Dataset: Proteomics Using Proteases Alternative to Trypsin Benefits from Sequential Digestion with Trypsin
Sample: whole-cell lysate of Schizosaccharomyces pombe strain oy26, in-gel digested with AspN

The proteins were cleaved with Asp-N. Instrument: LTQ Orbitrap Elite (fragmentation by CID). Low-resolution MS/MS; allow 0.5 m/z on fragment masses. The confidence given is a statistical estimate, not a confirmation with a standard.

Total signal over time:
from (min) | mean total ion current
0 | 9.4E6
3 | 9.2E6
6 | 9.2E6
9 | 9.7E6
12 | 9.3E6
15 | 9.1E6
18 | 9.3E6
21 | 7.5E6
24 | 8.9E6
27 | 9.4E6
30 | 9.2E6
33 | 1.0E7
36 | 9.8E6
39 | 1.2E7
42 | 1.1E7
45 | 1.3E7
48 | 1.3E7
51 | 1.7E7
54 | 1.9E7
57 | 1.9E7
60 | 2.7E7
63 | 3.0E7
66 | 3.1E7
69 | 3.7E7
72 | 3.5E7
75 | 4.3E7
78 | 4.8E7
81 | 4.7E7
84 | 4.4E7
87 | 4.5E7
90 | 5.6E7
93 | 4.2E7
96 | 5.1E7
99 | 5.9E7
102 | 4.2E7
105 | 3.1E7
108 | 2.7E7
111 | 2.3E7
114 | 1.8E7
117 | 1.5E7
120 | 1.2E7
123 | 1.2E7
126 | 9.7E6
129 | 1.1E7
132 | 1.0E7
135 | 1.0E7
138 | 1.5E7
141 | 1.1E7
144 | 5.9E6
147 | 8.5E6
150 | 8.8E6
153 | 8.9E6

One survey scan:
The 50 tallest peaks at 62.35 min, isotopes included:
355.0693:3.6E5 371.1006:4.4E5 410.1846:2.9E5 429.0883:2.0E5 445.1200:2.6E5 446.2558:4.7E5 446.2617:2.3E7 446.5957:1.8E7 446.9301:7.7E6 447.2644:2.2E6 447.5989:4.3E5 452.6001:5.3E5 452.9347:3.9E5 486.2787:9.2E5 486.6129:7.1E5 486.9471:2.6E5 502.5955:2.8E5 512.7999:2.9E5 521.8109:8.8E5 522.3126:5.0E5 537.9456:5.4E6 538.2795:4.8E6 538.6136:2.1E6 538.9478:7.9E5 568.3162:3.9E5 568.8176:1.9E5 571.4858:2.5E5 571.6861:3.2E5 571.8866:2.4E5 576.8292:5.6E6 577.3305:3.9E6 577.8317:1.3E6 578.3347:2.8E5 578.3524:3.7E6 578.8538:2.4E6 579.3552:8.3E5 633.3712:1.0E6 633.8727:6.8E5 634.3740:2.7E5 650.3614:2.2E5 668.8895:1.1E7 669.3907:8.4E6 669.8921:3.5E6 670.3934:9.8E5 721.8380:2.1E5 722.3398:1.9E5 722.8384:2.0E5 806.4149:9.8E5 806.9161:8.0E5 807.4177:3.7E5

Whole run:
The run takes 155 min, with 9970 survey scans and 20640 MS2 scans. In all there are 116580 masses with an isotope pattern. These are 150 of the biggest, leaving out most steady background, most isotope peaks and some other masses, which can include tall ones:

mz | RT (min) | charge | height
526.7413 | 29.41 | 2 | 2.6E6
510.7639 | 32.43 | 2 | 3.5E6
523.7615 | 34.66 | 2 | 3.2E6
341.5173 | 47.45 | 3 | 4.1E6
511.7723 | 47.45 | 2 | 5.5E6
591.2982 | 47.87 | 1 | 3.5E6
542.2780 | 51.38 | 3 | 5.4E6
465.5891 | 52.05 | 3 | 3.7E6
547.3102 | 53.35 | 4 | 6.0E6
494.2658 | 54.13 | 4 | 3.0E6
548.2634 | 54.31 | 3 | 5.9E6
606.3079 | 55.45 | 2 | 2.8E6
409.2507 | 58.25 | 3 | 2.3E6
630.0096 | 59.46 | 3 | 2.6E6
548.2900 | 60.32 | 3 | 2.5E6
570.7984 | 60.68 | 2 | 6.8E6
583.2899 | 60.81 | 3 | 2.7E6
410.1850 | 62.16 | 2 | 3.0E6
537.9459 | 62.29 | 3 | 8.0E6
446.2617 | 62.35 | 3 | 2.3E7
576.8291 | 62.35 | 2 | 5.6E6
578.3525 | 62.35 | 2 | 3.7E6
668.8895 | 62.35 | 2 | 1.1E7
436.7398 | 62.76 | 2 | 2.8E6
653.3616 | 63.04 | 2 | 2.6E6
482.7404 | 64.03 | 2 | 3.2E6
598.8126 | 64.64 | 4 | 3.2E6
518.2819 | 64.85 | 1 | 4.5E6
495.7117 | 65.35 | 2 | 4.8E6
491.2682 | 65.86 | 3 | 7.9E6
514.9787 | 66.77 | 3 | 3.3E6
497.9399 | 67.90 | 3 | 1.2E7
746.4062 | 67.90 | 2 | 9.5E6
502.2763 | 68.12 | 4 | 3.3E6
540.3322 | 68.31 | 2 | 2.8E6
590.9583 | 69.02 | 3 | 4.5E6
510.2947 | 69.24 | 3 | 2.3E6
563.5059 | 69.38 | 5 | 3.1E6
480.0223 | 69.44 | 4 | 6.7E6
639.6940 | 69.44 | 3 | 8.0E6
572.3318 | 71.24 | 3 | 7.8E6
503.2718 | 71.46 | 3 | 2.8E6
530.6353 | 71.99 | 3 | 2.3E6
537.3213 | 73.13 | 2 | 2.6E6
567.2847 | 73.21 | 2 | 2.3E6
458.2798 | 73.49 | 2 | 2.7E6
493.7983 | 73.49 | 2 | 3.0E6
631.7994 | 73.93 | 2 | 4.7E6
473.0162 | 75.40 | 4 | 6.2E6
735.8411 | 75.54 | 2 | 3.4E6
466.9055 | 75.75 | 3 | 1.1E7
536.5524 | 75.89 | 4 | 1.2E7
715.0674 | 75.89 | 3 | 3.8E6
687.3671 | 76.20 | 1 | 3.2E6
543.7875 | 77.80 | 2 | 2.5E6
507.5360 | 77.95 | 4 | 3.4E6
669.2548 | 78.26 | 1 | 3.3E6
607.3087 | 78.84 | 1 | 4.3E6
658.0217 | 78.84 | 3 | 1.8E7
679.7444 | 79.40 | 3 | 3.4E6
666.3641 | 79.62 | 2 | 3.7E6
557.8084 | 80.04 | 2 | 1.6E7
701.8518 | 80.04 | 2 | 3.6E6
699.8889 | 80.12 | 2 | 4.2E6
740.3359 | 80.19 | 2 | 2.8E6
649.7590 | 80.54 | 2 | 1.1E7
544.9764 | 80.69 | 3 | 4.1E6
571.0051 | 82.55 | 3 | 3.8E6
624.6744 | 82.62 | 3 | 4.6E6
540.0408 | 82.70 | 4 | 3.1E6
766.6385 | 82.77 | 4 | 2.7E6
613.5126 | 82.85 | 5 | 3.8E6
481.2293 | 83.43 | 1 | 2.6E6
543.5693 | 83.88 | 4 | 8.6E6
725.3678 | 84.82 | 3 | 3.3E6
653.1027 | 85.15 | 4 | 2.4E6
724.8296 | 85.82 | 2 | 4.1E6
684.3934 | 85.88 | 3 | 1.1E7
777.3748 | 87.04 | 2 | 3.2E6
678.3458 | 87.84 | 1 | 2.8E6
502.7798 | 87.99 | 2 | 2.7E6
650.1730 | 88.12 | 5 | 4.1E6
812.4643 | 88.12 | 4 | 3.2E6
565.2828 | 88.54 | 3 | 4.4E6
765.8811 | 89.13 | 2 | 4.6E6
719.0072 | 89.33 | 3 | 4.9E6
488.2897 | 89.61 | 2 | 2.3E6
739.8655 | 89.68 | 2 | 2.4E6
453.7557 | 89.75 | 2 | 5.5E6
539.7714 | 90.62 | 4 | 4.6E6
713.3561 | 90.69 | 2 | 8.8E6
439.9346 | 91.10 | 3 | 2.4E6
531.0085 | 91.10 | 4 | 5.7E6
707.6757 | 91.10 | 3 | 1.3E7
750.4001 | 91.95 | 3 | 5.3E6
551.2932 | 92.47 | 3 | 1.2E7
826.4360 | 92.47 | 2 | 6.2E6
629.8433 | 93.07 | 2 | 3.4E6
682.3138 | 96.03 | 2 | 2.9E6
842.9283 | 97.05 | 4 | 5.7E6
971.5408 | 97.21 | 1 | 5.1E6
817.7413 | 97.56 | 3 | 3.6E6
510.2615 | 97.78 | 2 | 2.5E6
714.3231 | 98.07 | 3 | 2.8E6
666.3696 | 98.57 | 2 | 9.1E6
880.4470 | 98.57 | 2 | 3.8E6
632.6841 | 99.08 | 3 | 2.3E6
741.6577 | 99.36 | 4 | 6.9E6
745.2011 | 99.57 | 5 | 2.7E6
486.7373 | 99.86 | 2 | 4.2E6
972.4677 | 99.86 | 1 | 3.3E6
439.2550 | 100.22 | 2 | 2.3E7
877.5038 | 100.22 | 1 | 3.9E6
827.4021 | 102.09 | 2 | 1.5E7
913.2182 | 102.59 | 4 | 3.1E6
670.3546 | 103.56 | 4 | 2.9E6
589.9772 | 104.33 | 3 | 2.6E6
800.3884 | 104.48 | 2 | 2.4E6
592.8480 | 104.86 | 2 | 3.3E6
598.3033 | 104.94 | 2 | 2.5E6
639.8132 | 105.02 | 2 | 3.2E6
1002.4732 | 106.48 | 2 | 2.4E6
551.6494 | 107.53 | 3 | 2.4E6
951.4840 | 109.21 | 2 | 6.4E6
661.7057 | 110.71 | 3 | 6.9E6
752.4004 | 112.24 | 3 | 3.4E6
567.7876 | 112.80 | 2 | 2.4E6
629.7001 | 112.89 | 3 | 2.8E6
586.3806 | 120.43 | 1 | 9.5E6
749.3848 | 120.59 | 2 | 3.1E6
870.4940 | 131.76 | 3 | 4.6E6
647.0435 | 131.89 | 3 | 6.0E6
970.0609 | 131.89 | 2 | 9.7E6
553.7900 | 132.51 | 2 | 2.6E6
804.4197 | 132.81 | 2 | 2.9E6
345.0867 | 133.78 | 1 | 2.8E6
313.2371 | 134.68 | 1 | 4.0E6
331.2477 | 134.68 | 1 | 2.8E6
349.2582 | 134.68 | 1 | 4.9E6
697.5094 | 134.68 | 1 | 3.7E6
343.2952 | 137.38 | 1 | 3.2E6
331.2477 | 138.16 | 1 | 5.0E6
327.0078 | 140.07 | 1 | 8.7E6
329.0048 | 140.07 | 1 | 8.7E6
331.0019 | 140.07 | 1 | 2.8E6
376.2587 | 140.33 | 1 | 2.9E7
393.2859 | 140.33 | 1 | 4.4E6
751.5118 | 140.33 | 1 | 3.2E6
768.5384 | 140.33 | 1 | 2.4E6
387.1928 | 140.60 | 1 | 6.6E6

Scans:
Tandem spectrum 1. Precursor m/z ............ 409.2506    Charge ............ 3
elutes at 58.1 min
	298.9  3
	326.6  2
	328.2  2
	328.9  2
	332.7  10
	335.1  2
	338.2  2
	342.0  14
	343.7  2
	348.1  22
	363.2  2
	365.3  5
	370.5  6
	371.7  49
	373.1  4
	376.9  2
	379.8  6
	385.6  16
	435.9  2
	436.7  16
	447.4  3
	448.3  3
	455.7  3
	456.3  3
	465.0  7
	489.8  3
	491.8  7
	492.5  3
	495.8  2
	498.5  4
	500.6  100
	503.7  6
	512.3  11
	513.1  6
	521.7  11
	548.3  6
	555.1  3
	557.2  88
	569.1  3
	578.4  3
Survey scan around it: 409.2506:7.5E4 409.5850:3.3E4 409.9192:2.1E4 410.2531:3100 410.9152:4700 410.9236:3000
Interpretation: (+42.01)-ALKRINRELA, almost certain
Protein: Ubiquitin-conjugating enzyme E2 4 (ubc4, P46595)
Fragment annotation:
y7++	436.7
y8++	500.6
y9++	557.2
y9+++	371.7
b8++	512.3
b8+++	342.0

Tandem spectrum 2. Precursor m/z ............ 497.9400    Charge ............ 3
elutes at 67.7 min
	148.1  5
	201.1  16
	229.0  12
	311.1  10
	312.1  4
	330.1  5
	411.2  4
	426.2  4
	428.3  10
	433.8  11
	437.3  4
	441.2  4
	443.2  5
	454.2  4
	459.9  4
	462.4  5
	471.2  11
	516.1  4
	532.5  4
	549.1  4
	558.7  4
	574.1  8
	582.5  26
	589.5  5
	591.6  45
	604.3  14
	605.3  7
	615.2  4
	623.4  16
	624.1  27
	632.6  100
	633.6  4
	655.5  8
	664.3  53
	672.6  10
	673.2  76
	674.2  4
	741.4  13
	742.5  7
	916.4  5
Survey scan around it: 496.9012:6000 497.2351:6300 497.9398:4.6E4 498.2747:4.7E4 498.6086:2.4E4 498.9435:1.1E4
Interpretation: DLTVKLAKPTNYE, almost certain
Protein: Glyceraldehyde-3-phosphate dehydrogenase 1 (tdh1, P78958) (or a close relative)
Fragment annotation:
y1+	148.1
y2+	311.1
y5+	623.4
y9++	532.5
y11++	632.6
b2+	229.0
b3+	330.1
b7+	741.4
b11++	591.6
b12++	673.2
b4-H2O+	411.2
b8-H2O++	426.2
a2+	201.1
b12-H2O++ or b12-NH3++	664.3
b7+ M+1	742.5

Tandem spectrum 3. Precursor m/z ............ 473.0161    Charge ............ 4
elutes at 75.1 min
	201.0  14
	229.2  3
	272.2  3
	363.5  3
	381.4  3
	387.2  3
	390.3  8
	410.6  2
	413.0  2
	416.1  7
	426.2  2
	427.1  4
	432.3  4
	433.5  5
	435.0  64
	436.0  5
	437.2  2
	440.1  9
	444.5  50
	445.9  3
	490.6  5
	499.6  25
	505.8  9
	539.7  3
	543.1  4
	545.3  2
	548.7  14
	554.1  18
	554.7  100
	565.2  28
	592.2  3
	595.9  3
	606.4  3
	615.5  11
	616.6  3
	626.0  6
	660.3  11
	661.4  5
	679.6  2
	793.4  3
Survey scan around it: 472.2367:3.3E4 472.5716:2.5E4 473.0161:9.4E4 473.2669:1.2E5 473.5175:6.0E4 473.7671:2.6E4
Interpretation: DLFRKTMEPVERVLR, almost certain
Protein: Probable heat shock protein ssa2 (ssa2, O59855)
Fragment annotation:
y3+	387.2
y7++	435.0
y9++	565.2
y10++	615.5
y11++	679.6
y13+++	554.7
b2+	229.2
b5+	660.3
a2+	201.0
y8++ or y12-H2O+++	499.6
b5+ M+1	661.4

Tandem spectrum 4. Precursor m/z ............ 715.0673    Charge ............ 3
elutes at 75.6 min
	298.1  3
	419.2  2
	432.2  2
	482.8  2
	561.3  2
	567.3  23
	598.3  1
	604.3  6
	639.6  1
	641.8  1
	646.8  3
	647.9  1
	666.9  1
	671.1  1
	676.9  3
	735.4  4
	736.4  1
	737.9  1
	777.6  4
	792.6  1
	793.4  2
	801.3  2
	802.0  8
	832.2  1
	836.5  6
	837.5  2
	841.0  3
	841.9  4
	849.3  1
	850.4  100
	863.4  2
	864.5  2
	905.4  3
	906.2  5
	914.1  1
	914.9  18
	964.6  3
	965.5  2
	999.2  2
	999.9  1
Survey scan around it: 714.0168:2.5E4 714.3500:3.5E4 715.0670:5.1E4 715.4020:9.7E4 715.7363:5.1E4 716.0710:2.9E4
Interpretation: DSIEPPARPTDKPLRLPLQ, highly likely
Protein: Elongation factor 1-alpha-A (tef101, P0CT53) (or a close relative)
Fragment annotation:
y7+	836.5
y8+	964.6
y15++	850.4
y15+++	567.3
y16++	914.9
y18+++	676.9
y15-H2O++	841.0
b3-H2O+	298.1

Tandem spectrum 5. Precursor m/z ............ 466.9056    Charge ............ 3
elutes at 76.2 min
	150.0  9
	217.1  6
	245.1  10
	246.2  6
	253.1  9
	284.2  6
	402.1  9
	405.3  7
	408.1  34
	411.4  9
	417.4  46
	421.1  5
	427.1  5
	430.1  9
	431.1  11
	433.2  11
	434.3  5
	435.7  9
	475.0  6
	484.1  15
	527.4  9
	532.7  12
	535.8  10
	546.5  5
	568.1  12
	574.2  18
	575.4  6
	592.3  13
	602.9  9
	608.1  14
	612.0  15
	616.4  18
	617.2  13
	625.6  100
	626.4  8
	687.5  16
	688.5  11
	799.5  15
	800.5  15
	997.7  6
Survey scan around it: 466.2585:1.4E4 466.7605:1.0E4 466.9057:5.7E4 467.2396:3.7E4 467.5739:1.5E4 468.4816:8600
Interpretation: DHC(+57.02)AKKLLPWM, almost certain
Protein: Fructose-bisphosphate aldolase (fba1, P36580)
Fragment annotation:
y1+	150.0
y3+	433.2
y9++	574.2
b2+	253.1
b7++	427.1
b9++	532.7
b10++	625.6
b10+++	417.4
b10-H2O++	616.4
b4+ or b8++	484.1

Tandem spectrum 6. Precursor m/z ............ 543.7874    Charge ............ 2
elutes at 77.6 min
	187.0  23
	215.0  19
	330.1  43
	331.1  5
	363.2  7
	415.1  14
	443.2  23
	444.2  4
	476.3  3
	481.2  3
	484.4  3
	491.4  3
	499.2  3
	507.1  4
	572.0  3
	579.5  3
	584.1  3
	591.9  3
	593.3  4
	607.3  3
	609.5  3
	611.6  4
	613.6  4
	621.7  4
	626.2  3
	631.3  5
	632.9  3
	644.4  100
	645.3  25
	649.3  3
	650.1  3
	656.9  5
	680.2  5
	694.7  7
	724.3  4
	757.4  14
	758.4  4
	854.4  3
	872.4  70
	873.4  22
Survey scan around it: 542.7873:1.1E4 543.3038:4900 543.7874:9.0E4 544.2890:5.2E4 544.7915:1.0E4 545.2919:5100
Interpretation: DVDLPALSEK, almost certain
Protein: Pyruvate kinase (pyk1, Q10208)
Fragment annotation:
y3+	363.2
y4+	476.3
y6+	644.4
y7+	757.4
y8+	872.4
b2+	215.0
b3+	330.1
b4+	443.2
b7+	724.3
y8-H2O+	854.4
b6-H2O+	593.3
a2+	187.0
a4+	415.1
b4+ M+1	444.2
y6+ M+1	645.3
y7+ M+1	758.4
y8+ M+1	873.4

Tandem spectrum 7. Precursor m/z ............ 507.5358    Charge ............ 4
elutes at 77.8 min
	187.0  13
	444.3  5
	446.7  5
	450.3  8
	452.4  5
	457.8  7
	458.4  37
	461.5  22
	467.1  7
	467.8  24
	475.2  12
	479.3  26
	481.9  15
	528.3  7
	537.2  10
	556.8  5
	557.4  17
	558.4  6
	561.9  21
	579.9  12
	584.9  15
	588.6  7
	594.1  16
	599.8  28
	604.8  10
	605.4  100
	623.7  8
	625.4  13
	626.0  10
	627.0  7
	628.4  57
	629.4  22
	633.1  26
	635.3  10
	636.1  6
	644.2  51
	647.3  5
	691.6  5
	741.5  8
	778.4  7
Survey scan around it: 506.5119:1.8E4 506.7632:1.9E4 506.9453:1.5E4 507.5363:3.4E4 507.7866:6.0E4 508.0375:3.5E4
Interpretation: DVYRLMHENKIAGRIVL, almost certain
Protein: Alcohol dehydrogenase (adh1, P00332)
Fragment annotation:
y5+	557.4
y6+	628.4
y7+	741.5
y10++	556.8
y11++	625.4
y15+++	605.4
b5+	647.3
b6+	778.4
b7++	458.4
b9++	579.9
b10++	644.2
a2+	187.0
y5+ M+1	558.4

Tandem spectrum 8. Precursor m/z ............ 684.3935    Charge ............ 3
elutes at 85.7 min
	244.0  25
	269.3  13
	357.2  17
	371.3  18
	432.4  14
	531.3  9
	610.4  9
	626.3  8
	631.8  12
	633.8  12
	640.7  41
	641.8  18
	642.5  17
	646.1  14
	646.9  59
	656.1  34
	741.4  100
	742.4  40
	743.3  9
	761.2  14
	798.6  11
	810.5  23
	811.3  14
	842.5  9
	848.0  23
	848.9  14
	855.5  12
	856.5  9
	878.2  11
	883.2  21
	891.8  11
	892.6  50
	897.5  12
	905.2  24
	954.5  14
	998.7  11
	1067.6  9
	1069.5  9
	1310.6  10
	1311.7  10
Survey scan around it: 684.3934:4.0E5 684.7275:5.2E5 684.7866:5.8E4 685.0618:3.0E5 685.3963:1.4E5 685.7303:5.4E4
Interpretation: DQIVKRELATGVPIVYHL, almost certain
Protein: Phosphoglycerate mutase (gpm1, P36623)
Fragment annotation:
y2+	269.3
y4+	531.3
y6+	741.4
y8+	897.5
y10+	1069.5
y14++	798.6
y15++	848.0
y17+++	646.1
b2+	244.0
b3+	357.2
b12+	1310.6
b12++	656.1
b14++	761.2
b15++	810.5
b17+++	640.7
y5-H2O+	626.3
b12-H2O++	646.9
b16-H2O++	883.2
a8+	954.5
y6+ M+1	742.4

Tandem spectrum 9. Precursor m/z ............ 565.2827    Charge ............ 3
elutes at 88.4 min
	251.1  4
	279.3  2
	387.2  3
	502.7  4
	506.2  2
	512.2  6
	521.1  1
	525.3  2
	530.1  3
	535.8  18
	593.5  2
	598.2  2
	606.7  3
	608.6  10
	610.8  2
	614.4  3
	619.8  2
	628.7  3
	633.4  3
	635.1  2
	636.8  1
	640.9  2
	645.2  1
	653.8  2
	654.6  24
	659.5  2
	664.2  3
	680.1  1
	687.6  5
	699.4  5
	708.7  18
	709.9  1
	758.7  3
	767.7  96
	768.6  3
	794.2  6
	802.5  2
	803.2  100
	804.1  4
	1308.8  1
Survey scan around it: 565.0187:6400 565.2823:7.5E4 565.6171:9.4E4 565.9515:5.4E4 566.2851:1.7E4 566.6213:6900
Interpretation: DYFGAHTFRVLPEAA, almost certain
Protein: 6-phosphogluconate dehydrogenase, decarboxylating (SPBC660.16, P78812)
Fragment annotation:
y4+	387.2
y9++	502.7
y11++	606.7
y12++	635.1
y13++	708.7
b2+	279.3
b11++	654.6
b13++	767.7
b14++	803.2
b14+++	535.8
y13-H2O++	699.4
a2+	251.1

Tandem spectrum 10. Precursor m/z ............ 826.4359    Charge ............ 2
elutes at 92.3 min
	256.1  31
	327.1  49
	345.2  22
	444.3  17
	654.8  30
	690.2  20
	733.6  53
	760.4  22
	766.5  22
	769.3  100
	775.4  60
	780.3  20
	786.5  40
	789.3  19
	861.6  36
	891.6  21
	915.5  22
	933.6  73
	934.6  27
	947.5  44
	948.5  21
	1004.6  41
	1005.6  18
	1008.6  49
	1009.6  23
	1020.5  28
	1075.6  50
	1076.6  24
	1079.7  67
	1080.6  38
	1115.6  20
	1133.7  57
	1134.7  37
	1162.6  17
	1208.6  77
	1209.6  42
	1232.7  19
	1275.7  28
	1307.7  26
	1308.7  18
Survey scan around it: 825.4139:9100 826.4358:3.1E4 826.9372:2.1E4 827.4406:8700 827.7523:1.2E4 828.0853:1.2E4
Interpretation: DASAVEAFRKSLTSLG, almost certain
Protein: Phosphoglycerate kinase (pgk1, O60101)
Fragment annotation:
y8+	861.6
y9+	1008.6
y10+	1079.7
y11+	1208.6
y12+	1307.7
y12++	654.8
y13++	690.2
y14++	733.6
y15++	769.3
b4+	345.2
b5+	444.3
b9+	947.5
b10+	1075.6
b11+	1162.6
b12+	1275.7
b3-H2O+	256.1
b4-H2O+	327.1
b9+ M+1	948.5
y9+ M+1	1009.6
b10+ M+1	1076.6
y10+ M+1	1080.6
y11+ M+1	1209.6
y12+ M+1	1308.7

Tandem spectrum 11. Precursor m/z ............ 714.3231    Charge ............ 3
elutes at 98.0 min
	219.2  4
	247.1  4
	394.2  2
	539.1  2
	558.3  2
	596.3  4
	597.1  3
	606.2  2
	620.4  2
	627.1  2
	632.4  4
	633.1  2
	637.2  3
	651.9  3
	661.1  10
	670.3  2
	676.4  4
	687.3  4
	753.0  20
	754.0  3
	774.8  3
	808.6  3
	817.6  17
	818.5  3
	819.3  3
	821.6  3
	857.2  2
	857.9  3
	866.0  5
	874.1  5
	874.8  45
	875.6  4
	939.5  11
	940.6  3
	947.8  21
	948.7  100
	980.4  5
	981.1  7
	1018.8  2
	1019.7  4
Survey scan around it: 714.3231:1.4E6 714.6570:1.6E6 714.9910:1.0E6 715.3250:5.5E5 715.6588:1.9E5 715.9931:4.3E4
Interpretation: DMFNEIAEDKENFKTFY, almost certain
Protein: Heat shock protein 90 homolog (swo1, P41887)
Fragment annotation:
y4+	558.3
y6+	819.3
y9++	596.3
y10++	661.1
y12++	753.0
y13++	817.6
y14++	874.8
y15++	947.8
b2+	247.1
b3+	394.2
b5+	637.2
b16++	980.4
a2+	219.2

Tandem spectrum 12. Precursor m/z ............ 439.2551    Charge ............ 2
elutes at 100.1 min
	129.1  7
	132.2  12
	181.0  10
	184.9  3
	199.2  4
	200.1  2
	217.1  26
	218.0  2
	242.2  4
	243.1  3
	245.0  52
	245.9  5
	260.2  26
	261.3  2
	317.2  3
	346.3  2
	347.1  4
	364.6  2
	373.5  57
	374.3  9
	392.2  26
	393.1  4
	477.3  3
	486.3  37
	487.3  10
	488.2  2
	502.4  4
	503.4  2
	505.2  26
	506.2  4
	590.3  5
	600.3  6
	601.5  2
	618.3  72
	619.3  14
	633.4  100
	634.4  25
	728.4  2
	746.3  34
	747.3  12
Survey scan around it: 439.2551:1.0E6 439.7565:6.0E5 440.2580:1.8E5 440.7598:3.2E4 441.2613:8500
Interpretation: DEFLLKL, almost certain
Protein: Enolase 1-1 (eno101, P40370)
Fragment annotation:
y1+	132.2
y2+	260.2
y3+	373.5
y4+	486.3
y5+	633.4
y5++	317.2
b2+	245.0
b3+	392.2
b4+	505.2
b5+	618.3
b6+	746.3
y2-H2O+	242.2
b5-H2O+	600.3
b6-H2O+	728.4
a2+	217.1
a5+	590.3
b3+ M+1	393.1
y4+ M+1	487.3
b4+ M+1	506.2
b5+ M+1	619.3
y5+ M+1	634.4
b6+ M+1	747.3

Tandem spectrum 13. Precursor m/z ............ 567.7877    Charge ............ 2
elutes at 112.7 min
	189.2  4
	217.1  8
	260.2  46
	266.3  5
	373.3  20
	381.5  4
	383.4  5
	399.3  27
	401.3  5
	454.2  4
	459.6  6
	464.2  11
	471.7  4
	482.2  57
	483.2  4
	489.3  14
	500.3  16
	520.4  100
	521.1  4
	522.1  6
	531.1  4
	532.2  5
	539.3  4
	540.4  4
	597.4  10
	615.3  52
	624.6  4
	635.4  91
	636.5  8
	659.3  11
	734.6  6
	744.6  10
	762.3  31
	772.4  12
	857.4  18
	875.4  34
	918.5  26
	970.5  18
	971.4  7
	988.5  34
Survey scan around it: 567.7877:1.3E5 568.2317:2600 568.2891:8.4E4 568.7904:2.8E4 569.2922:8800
Interpretation: DTPSVDFILQ, almost certain
Protein: Elongation factor 3 (tef3, O94489)
Fragment annotation:
y2+	260.2
y3+	373.3
y4+	520.4
y5+	635.4
y8+	918.5
b2+	217.1
b4+	401.3
b5+	500.3
b6+	615.3
b7+	762.3
b8+	875.4
b9+	988.5
b5-H2O+	482.2
b8-H2O+	857.4
b9-H2O+	970.5
a2+	189.2
b5-H2O+ M+1	483.2
y5+ M+1	636.5
b9-H2O+ M+1	971.4

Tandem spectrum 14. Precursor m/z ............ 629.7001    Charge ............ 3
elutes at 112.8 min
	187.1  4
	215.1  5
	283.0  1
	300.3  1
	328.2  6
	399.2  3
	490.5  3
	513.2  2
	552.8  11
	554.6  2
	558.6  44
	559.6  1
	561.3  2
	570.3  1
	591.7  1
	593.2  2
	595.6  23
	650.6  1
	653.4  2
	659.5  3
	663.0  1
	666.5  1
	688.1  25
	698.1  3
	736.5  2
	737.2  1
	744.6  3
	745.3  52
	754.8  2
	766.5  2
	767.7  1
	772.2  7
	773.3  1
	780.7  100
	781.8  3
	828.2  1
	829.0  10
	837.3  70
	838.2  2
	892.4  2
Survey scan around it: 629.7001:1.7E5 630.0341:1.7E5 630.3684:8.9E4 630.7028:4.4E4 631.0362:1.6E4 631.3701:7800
Interpretation: DVIANGQPLGRIVFKLF, almost certain
Protein: Peptidyl-prolyl cis-trans isomerase (ppi1, P18253)
Fragment annotation:
y5+	653.4
y8++	490.5
y10++	595.6
y11++	659.5
y12++	688.1
y13++	745.3
y14++	780.7
y15++	837.3
y15+++	558.6
b2+	215.1
b3+	328.2
b4+	399.2
b5+	513.2
a2+	187.1
b11-NH3++ or b11-H2O++	552.8

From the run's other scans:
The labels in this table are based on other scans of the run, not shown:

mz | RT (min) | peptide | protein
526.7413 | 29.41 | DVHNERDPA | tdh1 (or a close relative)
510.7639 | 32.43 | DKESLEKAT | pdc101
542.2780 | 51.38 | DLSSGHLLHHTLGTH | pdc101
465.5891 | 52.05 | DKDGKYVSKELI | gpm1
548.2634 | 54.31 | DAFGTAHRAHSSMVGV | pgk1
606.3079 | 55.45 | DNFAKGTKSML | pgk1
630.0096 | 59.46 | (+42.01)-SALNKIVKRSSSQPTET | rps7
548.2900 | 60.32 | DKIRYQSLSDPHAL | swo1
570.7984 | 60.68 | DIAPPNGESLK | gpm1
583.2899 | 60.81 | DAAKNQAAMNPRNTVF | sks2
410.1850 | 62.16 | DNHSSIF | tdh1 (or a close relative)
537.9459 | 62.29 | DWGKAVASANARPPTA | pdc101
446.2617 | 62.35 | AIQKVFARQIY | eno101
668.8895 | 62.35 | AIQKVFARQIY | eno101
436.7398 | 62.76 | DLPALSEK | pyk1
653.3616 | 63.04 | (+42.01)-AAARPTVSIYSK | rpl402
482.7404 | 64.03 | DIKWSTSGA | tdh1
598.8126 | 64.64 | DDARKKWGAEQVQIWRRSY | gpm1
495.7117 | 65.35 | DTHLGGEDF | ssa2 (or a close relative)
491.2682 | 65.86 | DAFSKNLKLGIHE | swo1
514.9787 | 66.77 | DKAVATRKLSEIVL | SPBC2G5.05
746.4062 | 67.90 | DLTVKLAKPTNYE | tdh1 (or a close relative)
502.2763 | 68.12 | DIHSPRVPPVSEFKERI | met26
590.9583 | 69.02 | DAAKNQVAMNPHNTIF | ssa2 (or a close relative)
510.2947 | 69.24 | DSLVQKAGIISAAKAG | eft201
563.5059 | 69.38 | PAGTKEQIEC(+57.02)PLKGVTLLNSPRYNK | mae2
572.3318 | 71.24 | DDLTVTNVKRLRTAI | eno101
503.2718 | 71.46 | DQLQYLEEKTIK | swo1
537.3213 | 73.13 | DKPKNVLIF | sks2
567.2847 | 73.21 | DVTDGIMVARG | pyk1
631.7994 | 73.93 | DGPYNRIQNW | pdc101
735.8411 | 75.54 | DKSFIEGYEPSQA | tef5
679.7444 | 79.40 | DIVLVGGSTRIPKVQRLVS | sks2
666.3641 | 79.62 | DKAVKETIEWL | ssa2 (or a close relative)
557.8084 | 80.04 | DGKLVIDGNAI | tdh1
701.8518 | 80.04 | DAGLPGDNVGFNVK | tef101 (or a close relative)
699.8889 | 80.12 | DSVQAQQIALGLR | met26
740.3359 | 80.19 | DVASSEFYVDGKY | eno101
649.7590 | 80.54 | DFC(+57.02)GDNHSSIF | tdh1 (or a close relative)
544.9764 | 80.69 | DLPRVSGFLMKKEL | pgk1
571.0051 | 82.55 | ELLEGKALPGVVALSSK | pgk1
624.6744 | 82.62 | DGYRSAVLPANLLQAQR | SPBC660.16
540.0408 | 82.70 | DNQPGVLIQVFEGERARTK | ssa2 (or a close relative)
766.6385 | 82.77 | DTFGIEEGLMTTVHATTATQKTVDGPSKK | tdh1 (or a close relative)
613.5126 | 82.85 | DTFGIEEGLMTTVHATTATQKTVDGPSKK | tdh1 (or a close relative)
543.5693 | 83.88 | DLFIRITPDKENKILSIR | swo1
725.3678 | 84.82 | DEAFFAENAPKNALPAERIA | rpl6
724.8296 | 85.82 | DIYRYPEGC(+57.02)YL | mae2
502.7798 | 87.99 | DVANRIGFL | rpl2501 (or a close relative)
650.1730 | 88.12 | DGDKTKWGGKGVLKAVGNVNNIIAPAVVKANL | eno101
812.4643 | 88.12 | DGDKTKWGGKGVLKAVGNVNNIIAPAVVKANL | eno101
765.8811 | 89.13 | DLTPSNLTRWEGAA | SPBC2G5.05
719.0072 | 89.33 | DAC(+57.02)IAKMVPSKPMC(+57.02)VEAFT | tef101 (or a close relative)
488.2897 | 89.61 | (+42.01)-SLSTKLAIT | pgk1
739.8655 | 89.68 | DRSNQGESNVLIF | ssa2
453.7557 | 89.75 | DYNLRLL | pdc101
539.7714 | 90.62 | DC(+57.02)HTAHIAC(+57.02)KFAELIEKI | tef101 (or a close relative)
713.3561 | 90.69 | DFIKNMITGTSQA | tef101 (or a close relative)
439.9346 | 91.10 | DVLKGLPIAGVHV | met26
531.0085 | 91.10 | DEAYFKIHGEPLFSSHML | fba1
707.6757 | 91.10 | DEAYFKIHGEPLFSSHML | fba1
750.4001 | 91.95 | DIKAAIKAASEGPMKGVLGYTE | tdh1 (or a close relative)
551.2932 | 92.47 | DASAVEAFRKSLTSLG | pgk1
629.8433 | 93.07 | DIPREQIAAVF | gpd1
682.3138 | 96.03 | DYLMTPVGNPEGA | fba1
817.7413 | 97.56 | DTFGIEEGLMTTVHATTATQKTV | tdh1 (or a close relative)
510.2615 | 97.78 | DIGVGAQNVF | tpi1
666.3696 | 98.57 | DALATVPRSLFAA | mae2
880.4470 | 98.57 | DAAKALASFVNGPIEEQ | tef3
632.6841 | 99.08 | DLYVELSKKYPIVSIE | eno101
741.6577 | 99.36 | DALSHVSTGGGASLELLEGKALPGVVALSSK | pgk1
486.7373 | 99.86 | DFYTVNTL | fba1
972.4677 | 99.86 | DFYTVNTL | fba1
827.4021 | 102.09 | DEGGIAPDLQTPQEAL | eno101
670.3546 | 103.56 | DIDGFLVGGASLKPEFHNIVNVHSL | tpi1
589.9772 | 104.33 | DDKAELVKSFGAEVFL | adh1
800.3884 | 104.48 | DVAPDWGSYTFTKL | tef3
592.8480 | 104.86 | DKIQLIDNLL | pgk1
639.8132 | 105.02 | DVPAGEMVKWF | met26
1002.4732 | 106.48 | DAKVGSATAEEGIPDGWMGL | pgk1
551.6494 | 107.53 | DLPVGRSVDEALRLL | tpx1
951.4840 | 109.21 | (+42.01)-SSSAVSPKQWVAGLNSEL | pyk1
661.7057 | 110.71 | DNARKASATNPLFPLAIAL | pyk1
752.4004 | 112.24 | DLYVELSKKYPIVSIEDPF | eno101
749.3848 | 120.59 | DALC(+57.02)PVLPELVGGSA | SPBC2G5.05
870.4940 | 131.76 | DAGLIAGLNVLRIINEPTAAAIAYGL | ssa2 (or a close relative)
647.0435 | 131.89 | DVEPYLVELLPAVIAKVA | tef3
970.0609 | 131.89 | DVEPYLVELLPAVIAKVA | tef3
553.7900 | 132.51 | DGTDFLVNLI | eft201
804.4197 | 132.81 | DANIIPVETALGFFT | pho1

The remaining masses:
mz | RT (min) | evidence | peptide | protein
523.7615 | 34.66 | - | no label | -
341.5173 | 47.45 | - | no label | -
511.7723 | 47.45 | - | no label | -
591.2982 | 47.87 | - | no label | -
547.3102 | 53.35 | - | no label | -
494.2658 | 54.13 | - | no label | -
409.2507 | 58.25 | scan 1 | (+42.01)-ALKRINRELA | ubc4
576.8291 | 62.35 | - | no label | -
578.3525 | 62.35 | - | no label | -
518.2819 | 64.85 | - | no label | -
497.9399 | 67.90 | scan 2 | DLTVKLAKPTNYE | tdh1 (or a close relative)
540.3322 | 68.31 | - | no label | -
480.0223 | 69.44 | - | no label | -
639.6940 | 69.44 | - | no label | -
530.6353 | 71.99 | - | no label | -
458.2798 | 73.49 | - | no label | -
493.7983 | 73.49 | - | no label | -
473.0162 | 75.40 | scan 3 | DLFRKTMEPVERVLR | ssa2
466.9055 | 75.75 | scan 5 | DHC(+57.02)AKKLLPWM | fba1
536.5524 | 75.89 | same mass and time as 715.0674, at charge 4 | DSIEPPARPTDKPLRLPLQ | tef101 (or a close relative)
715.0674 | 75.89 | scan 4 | DSIEPPARPTDKPLRLPLQ | tef101 (or a close relative)
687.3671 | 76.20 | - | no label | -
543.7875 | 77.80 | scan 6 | DVDLPALSEK | pyk1
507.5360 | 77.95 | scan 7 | DVYRLMHENKIAGRIVL | adh1
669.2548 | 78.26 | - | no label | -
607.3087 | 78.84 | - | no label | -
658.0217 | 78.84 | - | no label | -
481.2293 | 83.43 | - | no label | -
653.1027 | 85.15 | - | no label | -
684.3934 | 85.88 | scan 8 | DQIVKRELATGVPIVYHL | gpm1
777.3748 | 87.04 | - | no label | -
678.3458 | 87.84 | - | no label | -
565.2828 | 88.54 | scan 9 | DYFGAHTFRVLPEAA | SPBC660.16
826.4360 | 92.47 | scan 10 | DASAVEAFRKSLTSLG | pgk1
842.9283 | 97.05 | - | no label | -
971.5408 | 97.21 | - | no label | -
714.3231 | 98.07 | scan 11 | DMFNEIAEDKENFKTFY | swo1
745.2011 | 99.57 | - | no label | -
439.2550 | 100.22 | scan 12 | DEFLLKL | eno101
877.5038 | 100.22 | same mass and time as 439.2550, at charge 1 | DEFLLKL | eno101
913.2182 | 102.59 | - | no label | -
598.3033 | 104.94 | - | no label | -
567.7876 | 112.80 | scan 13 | DTPSVDFILQ | tef3
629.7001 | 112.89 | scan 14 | DVIANGQPLGRIVFKLF | ppi1
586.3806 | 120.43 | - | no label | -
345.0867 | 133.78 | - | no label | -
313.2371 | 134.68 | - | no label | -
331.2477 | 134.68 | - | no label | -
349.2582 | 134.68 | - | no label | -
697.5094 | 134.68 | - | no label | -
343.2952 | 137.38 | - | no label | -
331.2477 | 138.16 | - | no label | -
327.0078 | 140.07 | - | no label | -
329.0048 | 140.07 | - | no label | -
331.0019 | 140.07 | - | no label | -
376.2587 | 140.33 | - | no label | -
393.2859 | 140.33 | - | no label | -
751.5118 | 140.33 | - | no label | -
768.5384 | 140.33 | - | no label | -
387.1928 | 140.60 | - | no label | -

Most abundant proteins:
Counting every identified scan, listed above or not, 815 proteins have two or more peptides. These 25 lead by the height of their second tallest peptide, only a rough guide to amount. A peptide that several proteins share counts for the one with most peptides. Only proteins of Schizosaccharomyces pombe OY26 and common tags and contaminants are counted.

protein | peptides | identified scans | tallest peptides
Enolase 1-1 (eno101, P40370) | 52 | 101 | 2.3E7 2.3E7 1.5E7
Glyceraldehyde-3-phosphate dehydrogenase 1 (tdh1, P78958) | 68 | 128 | 1.6E7 1.2E7 1.1E7
Fructose-bisphosphate aldolase (fba1, P36580) | 31 | 78 | 1.3E7 1.1E7 4.2E6
Elongation factor 1-alpha-A (tef101, P0CT53) | 50 | 105 | 9.6E6 8.8E6 4.9E6
Heat shock protein 90 homolog (swo1, P41887) | 52 | 98 | 8.6E6 7.9E6 2.8E6
Phosphoglycerate kinase (pgk1, O60101) | 51 | 112 | 1.2E7 6.9E6 5.9E6
Phosphoglycerate mutase (gpm1, P36623) | 21 | 47 | 1.1E7 6.8E6 3.7E6
Pyruvate kinase (pyk1, Q10208) | 37 | 71 | 6.9E6 6.4E6 2.8E6
Probable pyruvate decarboxylase Pdc101 (pdc101, Q92345) | 19 | 57 | 8.0E6 5.5E6 5.4E6
Probable heat shock protein ssa2 (ssa2, O59855) | 61 | 116 | 6.2E6 4.8E6 4.6E6
6-phosphogluconate dehydrogenase, decarboxylating (SPBC660.16, P78812) | 29 | 55 | 4.6E6 4.4E6 2.0E6
NAD-dependent malic enzyme (mae2, P40375) | 42 | 75 | 9.1E6 4.1E6 3.1E6
Elongation factor 3 (tef3, O94489) | 36 | 65 | 9.7E6 3.8E6 2.4E6
Ribosome-associated molecular chaperone sks2 (sks2, Q10284) | 47 | 77 | 7.9E6 3.4E6 2.7E6
Probable 5-methyltetrahydropteroyltriglutamate--homocysteine methyltransferase (met26, Q9UT19) | 50 | 85 | 4.2E6 3.3E6 3.2E6
Probable transketolase (SPBC2G5.05, Q9URM2) | 23 | 34 | 4.6E6 3.3E6 3.1E6
Alcohol dehydrogenase (adh1, P00332) | 19 | 33 | 3.4E6 2.6E6 7.4E5
Triosephosphate isomerase (tpi1, P07669) | 8 | 21 | 2.9E6 2.5E6 9.6E5
Elongation factor 2 (eft201, O14460) | 39 | 61 | 2.6E6 2.3E6 1.8E6
Glycerol-3-phosphate dehydrogenase [NAD(+)] 1 (gpd1, P21696) | 18 | 32 | 3.4E6 1.9E6 1.3E6
Large ribosomal subunit protein uL4A (rpl402, P35679) | 9 | 13 | 2.6E6 1.9E6 3.8E5
Large ribosomal subunit protein eL6 (rpl6, P79071) | 5 | 11 | 3.3E6 1.8E6 3.7E5
ATP-dependent 6-phosphofructokinase (pfk1, O42938) | 45 | 63 | 1.9E6 1.7E6 1.6E6
Glucose-6-phosphate isomerase (pgi1, P78917) | 19 | 41 | 1.9E6 1.7E6 6.4E5
Probable ketol-acid reductoisomerase, mitochondrial (ilv5, P78827) | 19 | 32 | 1.8E6 1.7E6 1.1E6